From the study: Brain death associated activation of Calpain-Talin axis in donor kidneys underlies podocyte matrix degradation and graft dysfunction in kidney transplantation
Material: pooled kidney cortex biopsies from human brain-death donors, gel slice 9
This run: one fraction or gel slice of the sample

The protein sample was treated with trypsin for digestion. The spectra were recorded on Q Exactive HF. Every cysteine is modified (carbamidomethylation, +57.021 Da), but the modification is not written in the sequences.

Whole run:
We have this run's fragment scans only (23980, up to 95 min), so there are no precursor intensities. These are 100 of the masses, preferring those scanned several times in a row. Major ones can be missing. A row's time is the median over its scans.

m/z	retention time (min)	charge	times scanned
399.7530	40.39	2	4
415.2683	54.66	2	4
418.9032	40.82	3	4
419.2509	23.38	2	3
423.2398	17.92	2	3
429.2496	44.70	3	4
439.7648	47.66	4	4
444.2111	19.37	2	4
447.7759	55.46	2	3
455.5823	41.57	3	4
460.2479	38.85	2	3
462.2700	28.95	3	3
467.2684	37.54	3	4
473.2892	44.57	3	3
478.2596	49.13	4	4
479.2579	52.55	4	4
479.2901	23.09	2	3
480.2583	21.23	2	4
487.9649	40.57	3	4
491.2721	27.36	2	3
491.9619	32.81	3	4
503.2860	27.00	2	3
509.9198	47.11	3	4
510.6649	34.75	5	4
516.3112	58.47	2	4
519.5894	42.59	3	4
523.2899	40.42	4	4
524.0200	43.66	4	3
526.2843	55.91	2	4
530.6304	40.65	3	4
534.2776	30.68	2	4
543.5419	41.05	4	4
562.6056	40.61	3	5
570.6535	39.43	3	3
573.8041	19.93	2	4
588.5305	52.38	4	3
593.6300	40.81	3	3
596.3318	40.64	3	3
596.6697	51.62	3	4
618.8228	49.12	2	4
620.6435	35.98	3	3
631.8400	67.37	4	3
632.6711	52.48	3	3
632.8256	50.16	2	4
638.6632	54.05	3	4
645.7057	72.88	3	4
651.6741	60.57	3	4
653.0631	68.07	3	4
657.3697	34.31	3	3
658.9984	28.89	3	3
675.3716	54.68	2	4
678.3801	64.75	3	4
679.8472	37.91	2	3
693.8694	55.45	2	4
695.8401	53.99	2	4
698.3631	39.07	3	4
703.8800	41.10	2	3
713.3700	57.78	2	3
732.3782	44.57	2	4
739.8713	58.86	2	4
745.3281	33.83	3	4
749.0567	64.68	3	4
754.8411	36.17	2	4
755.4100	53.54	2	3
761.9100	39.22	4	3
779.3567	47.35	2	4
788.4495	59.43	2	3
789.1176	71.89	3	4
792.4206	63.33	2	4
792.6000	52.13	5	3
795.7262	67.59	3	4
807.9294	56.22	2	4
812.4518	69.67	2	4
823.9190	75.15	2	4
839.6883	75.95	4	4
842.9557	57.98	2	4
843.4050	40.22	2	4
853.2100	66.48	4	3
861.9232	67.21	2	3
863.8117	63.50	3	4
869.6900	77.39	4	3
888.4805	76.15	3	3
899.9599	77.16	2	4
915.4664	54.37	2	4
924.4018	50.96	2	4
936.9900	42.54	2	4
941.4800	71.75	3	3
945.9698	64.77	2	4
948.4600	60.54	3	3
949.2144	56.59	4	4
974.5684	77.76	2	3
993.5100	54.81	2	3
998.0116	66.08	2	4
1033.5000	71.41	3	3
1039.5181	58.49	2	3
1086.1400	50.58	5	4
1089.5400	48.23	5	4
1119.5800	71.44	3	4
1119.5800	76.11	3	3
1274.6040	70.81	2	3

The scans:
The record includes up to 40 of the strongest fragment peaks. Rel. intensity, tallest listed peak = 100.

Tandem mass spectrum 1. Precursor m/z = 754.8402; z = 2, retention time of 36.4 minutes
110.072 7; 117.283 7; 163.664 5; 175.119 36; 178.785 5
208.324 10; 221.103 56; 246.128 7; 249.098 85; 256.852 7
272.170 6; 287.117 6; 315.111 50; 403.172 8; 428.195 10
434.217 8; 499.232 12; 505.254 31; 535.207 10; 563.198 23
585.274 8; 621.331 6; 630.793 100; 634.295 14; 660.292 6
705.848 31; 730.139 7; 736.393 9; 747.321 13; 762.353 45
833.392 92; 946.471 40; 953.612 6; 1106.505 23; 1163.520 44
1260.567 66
Annotated peaks:
175.119 y1+ +R
434.217 y3+ +CV
505.254 y4+ +A
634.295 y5+ +E
762.353 y6+ +Q
833.392 y7+ +A
946.471 y8+ +L
1106.505 y9+ +C
1163.520 y10+ +G
1260.567 y11+ +P
630.793 y11++
249.098 b2+ +(pyro)-QH
403.172 b4+ +PG
563.198 b5+ +C
747.321 b7+ +LA
221.103 a2+
535.207 a5+
315.111 PGC internal
428.195 PGCL internal
499.232 PGCLA internal
110.072 imm H
Sequence: (pyro)-QHPGCLAQEACVR
Certainty: 0.99
From: Peroxisomal bifunctional enzyme (EHHADH, Q08426)

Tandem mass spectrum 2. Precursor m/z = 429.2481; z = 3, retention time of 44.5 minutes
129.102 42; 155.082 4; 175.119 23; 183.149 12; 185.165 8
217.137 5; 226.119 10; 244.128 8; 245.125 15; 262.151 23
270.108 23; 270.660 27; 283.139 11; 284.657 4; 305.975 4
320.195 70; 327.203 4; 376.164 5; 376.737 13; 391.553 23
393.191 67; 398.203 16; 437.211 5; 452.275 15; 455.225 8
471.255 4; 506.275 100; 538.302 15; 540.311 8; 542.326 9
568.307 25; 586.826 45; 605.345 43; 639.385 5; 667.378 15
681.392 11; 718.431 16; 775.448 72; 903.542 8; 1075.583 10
Annotated peaks:
175.119 y1+ +R
262.151 y2+ +S
393.191 y3+ +M
506.275 y4+ +L
605.345 y5+ +V
718.431 y6+ +L
775.448 y7+ +G
903.542 y8+ +K
452.275 y8++
1075.583 y10+ +GD
538.302 y10++
586.826 y11++ +P
391.553 y11+++
568.307 b6+
284.657 b6++
681.392 b7+ +L
245.125 y2-NH3+
376.164 y3-NH3+
183.149 a2+
540.311 a6+
155.082 PG internal
244.128 DK internal
270.108 PGD internal
398.203 PGDK internal
455.225 PGDKG internal
Sequence: LPGDKGLVLMSR
Certainty: 0.99
From: Calnexin (CANX, P27824)

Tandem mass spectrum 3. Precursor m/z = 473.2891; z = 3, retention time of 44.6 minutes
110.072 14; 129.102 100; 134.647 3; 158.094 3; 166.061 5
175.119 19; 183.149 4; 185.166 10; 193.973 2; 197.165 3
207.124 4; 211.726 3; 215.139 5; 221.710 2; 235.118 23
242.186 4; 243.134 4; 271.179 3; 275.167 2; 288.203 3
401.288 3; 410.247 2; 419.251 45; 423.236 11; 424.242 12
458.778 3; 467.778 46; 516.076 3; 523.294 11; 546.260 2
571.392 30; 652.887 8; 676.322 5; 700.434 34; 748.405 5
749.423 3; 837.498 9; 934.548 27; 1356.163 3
Annotated peaks:
175.119 y1+ +R
288.203 y2+ +L
401.288 y3+ +L
571.392 y5+ +GL
700.434 y6+ +E
837.498 y7+ +H
419.251 y7++
934.548 y8+ +P
467.778 y8++
652.887 y11++ +KLE
242.186 b2+ +LK
424.242 b7++
158.094 y1-NH3+
271.179 y2-NH3+
410.247 y7-H2O++
523.294 y9-H2O++
207.124 PH-CO internal
215.139 LE-CO internal
235.118 PH internal
243.134 LE internal
110.072 imm H
Sequence: LKLEPHEGLLLR
Certainty: 0.99
From: Amino acid transporter heavy chain SLC3A2 (SLC3A2, P08195)

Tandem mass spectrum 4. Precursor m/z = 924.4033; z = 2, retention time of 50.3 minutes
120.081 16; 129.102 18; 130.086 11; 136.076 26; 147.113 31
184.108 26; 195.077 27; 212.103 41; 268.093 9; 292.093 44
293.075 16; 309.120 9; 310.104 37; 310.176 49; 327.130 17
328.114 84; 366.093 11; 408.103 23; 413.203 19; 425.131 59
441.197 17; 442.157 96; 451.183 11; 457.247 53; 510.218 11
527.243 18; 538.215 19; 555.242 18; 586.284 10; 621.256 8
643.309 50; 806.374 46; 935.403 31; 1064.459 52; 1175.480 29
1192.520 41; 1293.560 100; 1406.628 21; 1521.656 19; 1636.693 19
Annotated peaks:
147.113 y1+ +K
310.176 y2+ +Y
457.247 y3+ +F
586.284 y4+ +E
643.309 y5+ +G
806.374 y6+ +Y
935.403 y7+ +E
1064.459 y8+ +E
1192.520 y9+ +Q
1293.560 y10+ +T
1406.628 y11+ +I
1521.656 y12+ +D
1636.693 y13+ +D
212.103 b2+ +NP
327.130 b3+ +D
442.157 b4+ +D
555.242 b5+ +I
129.102 y1-H2O+
130.086 y1-NH3+
1175.480 y9-NH3+
195.077 b2-NH3+
309.120 b3-H2O+
310.104 b3-NH3+
425.131 b4-NH3+
538.215 b5-NH3+
184.108 a2+
527.243 a5+
328.114 PDD internal
441.197 PDDI internal
120.081 imm F
136.076 imm Y
Sequence: NPDDITQEEYGEFYK
Certainty: 0.99
From: Heat shock protein HSP 90-beta (HSP90AB1, P08238)

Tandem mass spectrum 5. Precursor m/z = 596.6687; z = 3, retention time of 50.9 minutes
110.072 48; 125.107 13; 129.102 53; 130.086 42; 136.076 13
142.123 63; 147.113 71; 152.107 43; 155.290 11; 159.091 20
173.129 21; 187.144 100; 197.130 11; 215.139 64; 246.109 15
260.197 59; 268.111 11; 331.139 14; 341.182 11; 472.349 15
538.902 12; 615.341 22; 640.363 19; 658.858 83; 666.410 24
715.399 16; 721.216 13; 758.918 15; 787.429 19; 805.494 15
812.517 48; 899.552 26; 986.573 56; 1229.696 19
Annotated peaks:
147.113 y1+ +K
260.197 y2+ +L
187.144 y3++ +I
472.349 y4+ +V
812.517 y7+ +PKD
899.552 y8+ +S
986.573 y9+ +S
1229.696 y11+ +GW
615.341 y11++
658.858 y12++ +S
715.399 y13++ +L
758.918 y14++ +S
787.429 y15++ +G
215.139 b2+ +LT
129.102 y1-H2O+
130.086 y1-NH3+
197.130 b2-H2O+
341.182 b4-H2O+
246.109 TGS internal
331.139 SGW internal
159.091 imm W
Sequence: LTGSLSGWSSPKDVILK
Certainty: 0.99
From: Aconitate hydratase, mitochondrial (ACO2, Q99798)

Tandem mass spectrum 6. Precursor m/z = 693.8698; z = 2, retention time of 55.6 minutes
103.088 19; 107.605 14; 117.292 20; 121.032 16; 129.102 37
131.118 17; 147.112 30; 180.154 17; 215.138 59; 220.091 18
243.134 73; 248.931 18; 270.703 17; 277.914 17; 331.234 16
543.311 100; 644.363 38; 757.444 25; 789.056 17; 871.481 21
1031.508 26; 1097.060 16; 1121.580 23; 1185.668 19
Annotated peaks:
147.112 y1+ +K
331.234 y3+ +AL
543.311 y5+ +PD
644.363 y6+ +T
757.444 y7+ +L
871.481 y8+ +N
1031.508 y9+ +C
243.134 b2+ +LE
129.102 y1-H2O+
215.138 a2+
Sequence: LEICNLTPDALK
Certainty: 0.99
From: Calpain-1 catalytic subunit (CAPN1, P07384)

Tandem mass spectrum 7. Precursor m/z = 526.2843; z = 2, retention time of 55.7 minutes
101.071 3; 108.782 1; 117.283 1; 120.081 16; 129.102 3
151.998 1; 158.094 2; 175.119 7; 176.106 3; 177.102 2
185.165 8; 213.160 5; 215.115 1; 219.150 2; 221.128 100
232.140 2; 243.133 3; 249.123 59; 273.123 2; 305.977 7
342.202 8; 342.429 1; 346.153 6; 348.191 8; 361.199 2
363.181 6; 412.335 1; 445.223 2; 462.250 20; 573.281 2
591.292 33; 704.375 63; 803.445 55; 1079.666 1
Annotated peaks:
175.119 y1+ +R
232.140 y2+ +G
363.181 y3+ +M
462.250 y4+ +V
591.292 y5+ +E
704.375 y6+ +L
803.445 y7+ +V
249.123 b2+ +TF
348.191 b3+ +V
158.094 y1-NH3+
215.115 y2-NH3+
346.153 y3-NH3+
445.223 y4-NH3+
573.281 y5-H2O+
221.128 a2+
185.165 VL-CO internal
213.160 VL internal
243.133 LE internal
342.202 VLE internal
120.081 imm F
Sequence: TFVLEVMGR
Certainty: 0.99
From: ATP-dependent 6-phosphofructokinase, liver type (PFKL, P17858) (or a close relative)

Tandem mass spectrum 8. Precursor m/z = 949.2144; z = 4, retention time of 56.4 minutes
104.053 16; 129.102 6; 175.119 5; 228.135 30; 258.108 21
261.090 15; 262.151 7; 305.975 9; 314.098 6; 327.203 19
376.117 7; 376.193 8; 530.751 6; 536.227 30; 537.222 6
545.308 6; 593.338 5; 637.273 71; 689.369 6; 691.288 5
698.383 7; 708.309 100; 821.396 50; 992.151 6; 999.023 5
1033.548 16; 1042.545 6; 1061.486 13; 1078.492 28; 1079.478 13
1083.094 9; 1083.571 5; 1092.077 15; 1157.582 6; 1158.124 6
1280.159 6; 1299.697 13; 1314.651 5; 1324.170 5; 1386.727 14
Annotated peaks:
175.119 y1+ +R
262.151 y2+ +S
376.193 y3+ +N
536.227 y4+ +C
637.273 y5+ +T
708.309 y6+ +A
821.396 y7+ +I
1078.492 y9+ +QE
228.135 b2+ +LN
327.203 b3+ +V
545.308 b5+ +FA
1299.697 b12+
1386.727 b13+ +S
1042.545 b20++
1092.077 b21++ +V
691.288 y6-NH3+
530.751 y9-H2O++
1033.548 b20-H2O++
1083.094 b21-H2O++
1083.571 b21-NH3++
1314.651 b25-NH3++
258.108 QE internal
261.090 ME internal
376.117 MED internal
104.053 imm M
Sequence: LNVFAKPEATEVSPNKGTLSVMEDSAQEIATCNSR
Certainty: 0.90
From: Basal cell adhesion molecule (BCAM, P50895)

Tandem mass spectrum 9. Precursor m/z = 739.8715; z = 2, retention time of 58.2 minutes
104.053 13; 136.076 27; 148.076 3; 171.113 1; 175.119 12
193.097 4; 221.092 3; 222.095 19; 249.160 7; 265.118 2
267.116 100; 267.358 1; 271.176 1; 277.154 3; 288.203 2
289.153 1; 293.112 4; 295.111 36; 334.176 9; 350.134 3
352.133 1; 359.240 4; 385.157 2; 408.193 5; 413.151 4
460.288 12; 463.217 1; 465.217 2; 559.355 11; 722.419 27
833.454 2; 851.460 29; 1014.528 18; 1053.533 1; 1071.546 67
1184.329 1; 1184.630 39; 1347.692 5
Annotated peaks:
175.119 y1+ +R
288.203 y2+ +I
359.240 y3+ +A
460.288 y4+ +T
559.355 y5+ +V
722.419 y6+ +Y
851.460 y7+ +E
1014.528 y8+ +Y
1071.546 y9+ +G
1184.630 y10+ +L
1347.692 y11+ +Y
295.111 b2+ +MY
408.193 b3+ +L
465.217 b4+ +G
271.176 y2-NH3+
833.454 y7-H2O+
1053.533 y9-H2O+
267.116 a2+
171.113 LG internal
193.097 GY-CO internal
221.092 GY internal
249.160 YL-CO internal
265.118 YE-CO internal
277.154 YL internal
293.112 YE internal
334.176 YLG internal
350.134 GYE internal
463.217 LGYE internal
104.053 imm M
136.076 imm Y
Sequence: MYLGYEYVTAIR
Certainty: 0.99
From: Serotransferrin (TF, P02787)

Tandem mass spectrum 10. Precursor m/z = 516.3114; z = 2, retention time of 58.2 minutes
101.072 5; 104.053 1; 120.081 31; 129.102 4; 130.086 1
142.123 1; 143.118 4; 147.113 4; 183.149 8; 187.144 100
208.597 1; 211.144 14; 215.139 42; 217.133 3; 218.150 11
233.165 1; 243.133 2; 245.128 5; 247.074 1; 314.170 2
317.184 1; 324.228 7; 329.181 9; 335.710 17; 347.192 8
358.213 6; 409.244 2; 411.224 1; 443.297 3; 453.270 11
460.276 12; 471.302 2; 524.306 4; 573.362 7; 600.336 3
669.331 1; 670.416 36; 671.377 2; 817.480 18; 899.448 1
Annotated peaks:
147.113 y1+ +K
218.150 y2+ +A
347.192 y3+ +E
460.276 y4+ +I
573.362 y5+ +L
670.416 y6+ +P
335.710 y6++
817.480 y7+ +F
409.244 y7++
215.139 b2+ +TL
129.102 y1-H2O+
130.086 y1-NH3+
329.181 y3-H2O+
187.144 a2+
183.149 PL-CO internal
211.144 PL internal
217.133 FP-CO internal
243.133 IE internal
245.128 FP internal
314.170 IEA internal
324.228 PLI internal
358.213 LFP internal
453.270 PLIE internal
524.306 PLIEA internal
120.081 imm F
Sequence: TLFPLIEAK
Certainty: 0.99
From: X-ray repair cross-complementing protein 5 (XRCC5, P13010)

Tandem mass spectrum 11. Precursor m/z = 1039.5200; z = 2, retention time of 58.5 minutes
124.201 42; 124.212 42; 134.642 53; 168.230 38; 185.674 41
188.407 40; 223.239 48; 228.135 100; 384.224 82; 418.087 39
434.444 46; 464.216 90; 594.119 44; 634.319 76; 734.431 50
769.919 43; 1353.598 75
Annotated peaks:
464.216 y4+
634.319 y6+ +AV
1353.598 y13+
228.135 b3+ +GAV
384.224 b5+ +VG
Sequence: GAVVGIDLGTTNSCVAVMEGK
Certainty: 0.90
From: Stress-70 protein, mitochondrial (HSPA9, P38646)

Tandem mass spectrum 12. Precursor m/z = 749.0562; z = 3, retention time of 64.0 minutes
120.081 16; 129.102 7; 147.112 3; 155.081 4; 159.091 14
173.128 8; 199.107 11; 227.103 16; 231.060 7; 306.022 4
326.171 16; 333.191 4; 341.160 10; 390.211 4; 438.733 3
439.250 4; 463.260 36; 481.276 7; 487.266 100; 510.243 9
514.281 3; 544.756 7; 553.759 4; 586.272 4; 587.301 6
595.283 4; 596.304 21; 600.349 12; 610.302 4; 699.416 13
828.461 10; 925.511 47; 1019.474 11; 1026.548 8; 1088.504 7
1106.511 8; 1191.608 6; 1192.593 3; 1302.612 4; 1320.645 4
Annotated peaks:
147.112 y1+ +K
333.191 y2+ +W
390.211 y3+ +G
487.266 y4+ +P
600.349 y5+ +L
699.416 y6+ +V
828.461 y7+ +E
925.511 y8+ +P
463.260 y8++
1026.548 y9+ +T
231.060 b2+ +DD
1019.474 b8+
510.243 b8++
1106.511 b9+ +S
553.759 b9++
610.302 b10++ +I
1320.645 b11+ +T
129.102 y1-H2O+
1088.504 b9-H2O+
544.756 b9-H2O++
1302.612 b11-H2O+
155.081 PG internal
199.107 TP internal
227.103 PE internal
326.171 PEV internal
341.160 PGW internal
120.081 imm F
159.091 imm W
Sequence: DDFKRELDSITPEVLPGWK
Certainty: 0.99
From: MICOS complex subunit MIC60 (IMMT, Q16891)

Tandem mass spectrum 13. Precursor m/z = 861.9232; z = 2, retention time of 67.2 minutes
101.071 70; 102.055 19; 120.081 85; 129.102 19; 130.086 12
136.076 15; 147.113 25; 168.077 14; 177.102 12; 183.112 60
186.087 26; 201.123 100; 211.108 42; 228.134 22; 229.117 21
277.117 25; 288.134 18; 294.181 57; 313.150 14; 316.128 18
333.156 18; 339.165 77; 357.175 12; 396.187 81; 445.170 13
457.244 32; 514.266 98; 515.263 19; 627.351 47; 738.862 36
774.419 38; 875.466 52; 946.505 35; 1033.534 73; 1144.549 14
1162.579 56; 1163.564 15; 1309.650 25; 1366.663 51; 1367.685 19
Annotated peaks:
147.113 y1+ +K
294.181 y2+ +F
457.244 y3+ +Y
514.266 y4+ +G
627.351 y5+ +L
774.419 y6+ +F
875.466 y7+ +T
946.505 y8+ +A
1033.534 y9+ +S
1162.579 y10+ +E
1309.650 y11+ +F
1366.663 y12+ +G
229.117 b2+ +EV
357.175 b3+ +Q
129.102 y1-H2O+
130.086 y1-NH3+
738.862 y13-H2O++
211.108 b2-H2O+
339.165 b3-H2O+
396.187 b4-H2O+
102.055 a1+
201.123 a2+
186.087 QG internal
228.134 VQ internal
277.117 FE internal
333.156 QGF internal
101.071 imm Q
120.081 imm F
136.076 imm Y
Sequence: EVQGFESATFLGYFK
Certainty: 0.99
From: Gelsolin (GSN, P06396)

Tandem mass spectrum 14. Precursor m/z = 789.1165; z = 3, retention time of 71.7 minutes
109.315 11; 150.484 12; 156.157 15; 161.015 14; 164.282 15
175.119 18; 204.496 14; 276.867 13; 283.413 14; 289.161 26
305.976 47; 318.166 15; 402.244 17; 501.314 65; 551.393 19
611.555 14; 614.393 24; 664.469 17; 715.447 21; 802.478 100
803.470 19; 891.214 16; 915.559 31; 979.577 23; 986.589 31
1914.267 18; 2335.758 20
Annotated peaks:
175.119 y1+ +R
289.161 y2+ +N
402.244 y3+ +L
501.314 y4+ +V
614.393 y5+ +L
715.447 y6+ +T
802.478 y7+ +S
915.559 y8+ +L
986.589 y9+ +A
551.393 b5+
664.469 b6+ +I
979.577 b9+ +AED
Sequence: KPLVIIAEDVDGEALSTLVLNR
Certainty: 0.99
From: 60 kDa heat shock protein, mitochondrial (HSPD1, P10809)

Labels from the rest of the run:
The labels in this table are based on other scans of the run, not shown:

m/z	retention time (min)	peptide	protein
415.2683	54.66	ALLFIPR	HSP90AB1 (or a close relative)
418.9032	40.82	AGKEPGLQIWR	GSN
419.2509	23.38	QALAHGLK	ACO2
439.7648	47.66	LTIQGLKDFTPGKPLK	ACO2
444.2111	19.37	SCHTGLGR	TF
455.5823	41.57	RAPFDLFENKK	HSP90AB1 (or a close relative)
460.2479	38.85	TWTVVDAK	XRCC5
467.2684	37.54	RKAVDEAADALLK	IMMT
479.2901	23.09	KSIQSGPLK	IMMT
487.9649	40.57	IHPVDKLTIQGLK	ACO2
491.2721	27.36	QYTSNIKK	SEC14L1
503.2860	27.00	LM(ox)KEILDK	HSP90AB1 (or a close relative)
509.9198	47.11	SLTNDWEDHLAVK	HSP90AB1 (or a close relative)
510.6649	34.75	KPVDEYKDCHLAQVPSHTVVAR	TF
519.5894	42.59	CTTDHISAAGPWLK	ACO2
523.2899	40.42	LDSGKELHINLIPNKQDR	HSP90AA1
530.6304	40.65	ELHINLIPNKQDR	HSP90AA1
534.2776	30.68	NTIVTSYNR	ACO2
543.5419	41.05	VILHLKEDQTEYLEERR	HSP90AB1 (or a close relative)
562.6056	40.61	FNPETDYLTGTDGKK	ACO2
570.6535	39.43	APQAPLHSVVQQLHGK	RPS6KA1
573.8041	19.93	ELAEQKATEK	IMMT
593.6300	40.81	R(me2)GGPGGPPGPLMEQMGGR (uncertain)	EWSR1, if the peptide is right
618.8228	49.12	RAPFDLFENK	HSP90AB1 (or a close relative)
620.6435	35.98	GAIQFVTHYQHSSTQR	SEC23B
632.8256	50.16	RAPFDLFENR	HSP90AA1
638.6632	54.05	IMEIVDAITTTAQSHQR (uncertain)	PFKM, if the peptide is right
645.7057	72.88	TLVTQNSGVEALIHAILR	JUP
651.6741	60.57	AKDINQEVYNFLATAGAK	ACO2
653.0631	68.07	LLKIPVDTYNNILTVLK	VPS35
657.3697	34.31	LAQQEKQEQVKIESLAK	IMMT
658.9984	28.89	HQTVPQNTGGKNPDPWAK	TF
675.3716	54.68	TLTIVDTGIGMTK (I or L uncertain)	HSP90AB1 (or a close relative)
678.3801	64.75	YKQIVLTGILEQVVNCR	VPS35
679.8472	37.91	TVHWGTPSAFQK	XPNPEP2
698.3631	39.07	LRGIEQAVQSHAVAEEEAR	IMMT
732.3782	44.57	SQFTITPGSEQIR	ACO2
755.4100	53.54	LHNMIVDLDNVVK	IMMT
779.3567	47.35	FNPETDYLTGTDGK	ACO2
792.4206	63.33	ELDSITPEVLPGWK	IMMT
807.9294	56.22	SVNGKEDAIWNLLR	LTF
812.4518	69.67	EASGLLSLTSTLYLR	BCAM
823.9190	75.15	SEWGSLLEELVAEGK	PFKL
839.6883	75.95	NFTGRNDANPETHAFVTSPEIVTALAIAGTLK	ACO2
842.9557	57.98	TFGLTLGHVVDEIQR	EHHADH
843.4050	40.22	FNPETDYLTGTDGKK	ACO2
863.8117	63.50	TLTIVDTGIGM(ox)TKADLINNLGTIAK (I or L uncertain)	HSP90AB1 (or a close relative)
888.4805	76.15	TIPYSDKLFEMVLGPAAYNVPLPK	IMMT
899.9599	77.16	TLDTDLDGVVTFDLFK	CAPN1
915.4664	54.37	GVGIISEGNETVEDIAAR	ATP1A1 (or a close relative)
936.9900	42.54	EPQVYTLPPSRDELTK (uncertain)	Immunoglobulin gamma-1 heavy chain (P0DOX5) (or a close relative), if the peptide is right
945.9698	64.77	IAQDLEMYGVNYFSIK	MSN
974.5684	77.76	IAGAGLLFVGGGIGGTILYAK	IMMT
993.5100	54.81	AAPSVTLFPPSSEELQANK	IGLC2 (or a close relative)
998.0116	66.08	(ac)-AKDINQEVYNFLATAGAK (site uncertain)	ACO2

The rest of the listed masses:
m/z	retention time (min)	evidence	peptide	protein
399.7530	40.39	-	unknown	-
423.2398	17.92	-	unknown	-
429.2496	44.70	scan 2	LPGDKGLVLMSR	CANX
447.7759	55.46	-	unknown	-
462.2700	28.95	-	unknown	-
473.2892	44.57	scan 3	LKLEPHEGLLLR	SLC3A2
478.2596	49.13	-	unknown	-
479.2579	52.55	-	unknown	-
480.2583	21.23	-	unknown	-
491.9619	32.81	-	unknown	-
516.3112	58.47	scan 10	TLFPLIEAK	XRCC5
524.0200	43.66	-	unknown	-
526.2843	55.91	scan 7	TFVLEVMGR	PFKL (or a close relative)
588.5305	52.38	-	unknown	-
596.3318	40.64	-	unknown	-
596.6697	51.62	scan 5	LTGSLSGWSSPKDVILK	ACO2
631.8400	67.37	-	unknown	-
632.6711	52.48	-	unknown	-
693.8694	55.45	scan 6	LEICNLTPDALK	CAPN1
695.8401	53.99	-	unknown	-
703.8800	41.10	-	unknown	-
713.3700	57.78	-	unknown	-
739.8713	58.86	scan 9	MYLGYEYVTAIR	TF
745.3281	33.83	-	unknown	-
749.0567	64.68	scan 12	DDFKRELDSITPEVLPGWK	IMMT
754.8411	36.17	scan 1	(pyro)-QHPGCLAQEACVR	EHHADH
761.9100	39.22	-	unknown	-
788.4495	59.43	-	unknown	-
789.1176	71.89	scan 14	KPLVIIAEDVDGEALSTLVLNR	HSPD1
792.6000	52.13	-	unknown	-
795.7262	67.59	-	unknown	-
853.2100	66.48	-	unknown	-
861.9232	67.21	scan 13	EVQGFESATFLGYFK	GSN
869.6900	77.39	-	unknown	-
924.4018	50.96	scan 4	NPDDITQEEYGEFYK	HSP90AB1
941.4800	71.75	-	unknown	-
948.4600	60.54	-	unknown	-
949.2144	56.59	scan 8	LNVFAKPEATEVSPNKGTLSVMEDSAQEIATCNSR	BCAM
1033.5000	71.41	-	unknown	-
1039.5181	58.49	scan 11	GAVVGIDLGTTNSCVAVMEGK	HSPA9
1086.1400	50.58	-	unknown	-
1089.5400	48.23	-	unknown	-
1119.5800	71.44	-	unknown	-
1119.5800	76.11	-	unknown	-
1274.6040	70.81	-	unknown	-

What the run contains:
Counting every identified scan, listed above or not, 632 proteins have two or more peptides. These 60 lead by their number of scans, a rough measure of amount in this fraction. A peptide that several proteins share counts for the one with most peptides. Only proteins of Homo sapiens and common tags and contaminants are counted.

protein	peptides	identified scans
Aconitate hydratase, mitochondrial (ACO2, Q99798)	64	328
Heat shock protein HSP 90-beta (HSP90AB1, P08238)	63	230
MICOS complex subunit MIC60 (IMMT, Q16891)	73	180
Heat shock protein HSP 90-alpha (HSP90AA1, P07900)	42	101
Serotransferrin (TF, P02787)	57	98
Sodium/potassium-transporting ATPase subunit alpha-1 (ATP1A1, P05023)	56	98
X-ray repair cross-complementing protein 5 (XRCC5, P13010)	42	90
Vacuolar protein sorting-associated protein 35 (VPS35, Q96QK1)	52	84
Trifunctional enzyme subunit alpha, mitochondrial (HADHA, P40939)	37	80
Gelsolin (GSN, P06396)	36	73
Calpain-1 catalytic subunit (CAPN1, P07384)	42	69
ATP-dependent 6-phosphofructokinase, liver type (PFKL, P17858)	41	68
Albumin (ALB, P02768)	40	65
Peroxisomal bifunctional enzyme (EHHADH, Q08426)	41	62
ATP-dependent RNA helicase DDX1 (DDX1, Q92499)	41	62
Calnexin (CANX, P27824)	33	60
Scinderin (SCIN, Q9Y6U3)	37	56
Junction plakoglobin (JUP, P14923)	34	53
ATP-dependent 6-phosphofructokinase, muscle type (PFKM, P08237)	33	52
Acyl-CoA dehydrogenase family member 11 (ACAD11, Q709F0)	32	50
Moesin (MSN, P26038)	28	45
Cytosolic 10-formyltetrahydrofolate dehydrogenase (ALDH1L1, O75891)	38	44
Basal cell adhesion molecule (BCAM, P50895)	24	44
Threonine--tRNA ligase 1, cytoplasmic (TARS1, P26639)	37	43
Polyribonucleotide nucleotidyltransferase 1, mitochondrial (PNPT1, Q8TCS8)	36	43
Epidermal growth factor receptor kinase substrate 8-like protein 2 (EPS8L2, Q9H6S3)	33	43
ATP-dependent 6-phosphofructokinase, platelet type (PFKP, Q01813)	30	43
Xaa-Pro aminopeptidase 2 (XPNPEP2, O43895)	25	42
Signal transducer and activator of transcription 3 (STAT3, P40763)	30	40
DCC-interacting protein 13-alpha (APPL1, Q9UKG1)	30	39
Clathrin heavy chain 1 (CLTC, Q00610)	35	38
Dynamin-like GTPase OPA1, mitochondrial (OPA1, O60313)	31	38
Alpha-N-acetylglucosaminidase (NAGLU, P54802)	24	38
Glutamine--tRNA ligase (QARS1, P47897)	31	37
Far upstream element-binding protein 2 (KHSRP, Q92945)	30	37
Methylmalonyl-CoA mutase, mitochondrial (MMUT, P22033)	29	37
CD2-associated protein (CD2AP, Q9Y5K6)	28	35
Protein transport protein Sec23B (SEC23B, Q15437)	25	34
Dynamin-1-like protein (DNM1L, O00429)	29	33
Protein transport protein Sec23A (SEC23A, Q15436)	22	33
Peroxisomal multifunctional enzyme type 2 (HSD17B4, P51659)	25	32
Carnitine O-palmitoyltransferase 1, liver isoform (CPT1A, P50416)	23	32
Decorin (DCN, P07585)	19	32
Elongation factor G, mitochondrial (GFM1, Q96RP9)	25	31
Actin, cytoplasmic 2 (ACTG1, P63261)	22	31
Interleukin enhancer-binding factor 3 (ILF3, Q12906)	21	31
Vesicle-fusing ATPase (NSF, P46459)	27	30
Signal transducer and activator of transcription 1-alpha/beta (STAT1, P42224)	25	30
Amino acid transporter heavy chain SLC3A1 (SLC3A1, Q07837)	24	30
Ribosomal protein S6 kinase alpha-1 (RPS6KA1, Q15418)	24	30
Pyruvate carboxylase, mitochondrial (PC, P11498)	27	29
Shootin-1 (SHTN1, A0MZ66)	26	29
Alpha-actinin-4 (ACTN4, O43707)	23	29
Delta-1-pyrroline-5-carboxylate synthase (ALDH18A1, P54886)	23	29
Lactotransferrin (LTF, P02788)	27	28
Cullin-3 (CUL3, Q13618)	25	28
Collagen alpha-3(VI) chain (COL6A3, P12111)	26	27
Dimethylglycine dehydrogenase, mitochondrial (DMGDH, Q9UI17)	25	27
Palladin (PALLD, Q8WX93)	20	27
Amino acid transporter heavy chain SLC3A2 (SLC3A2, P08195)	19	27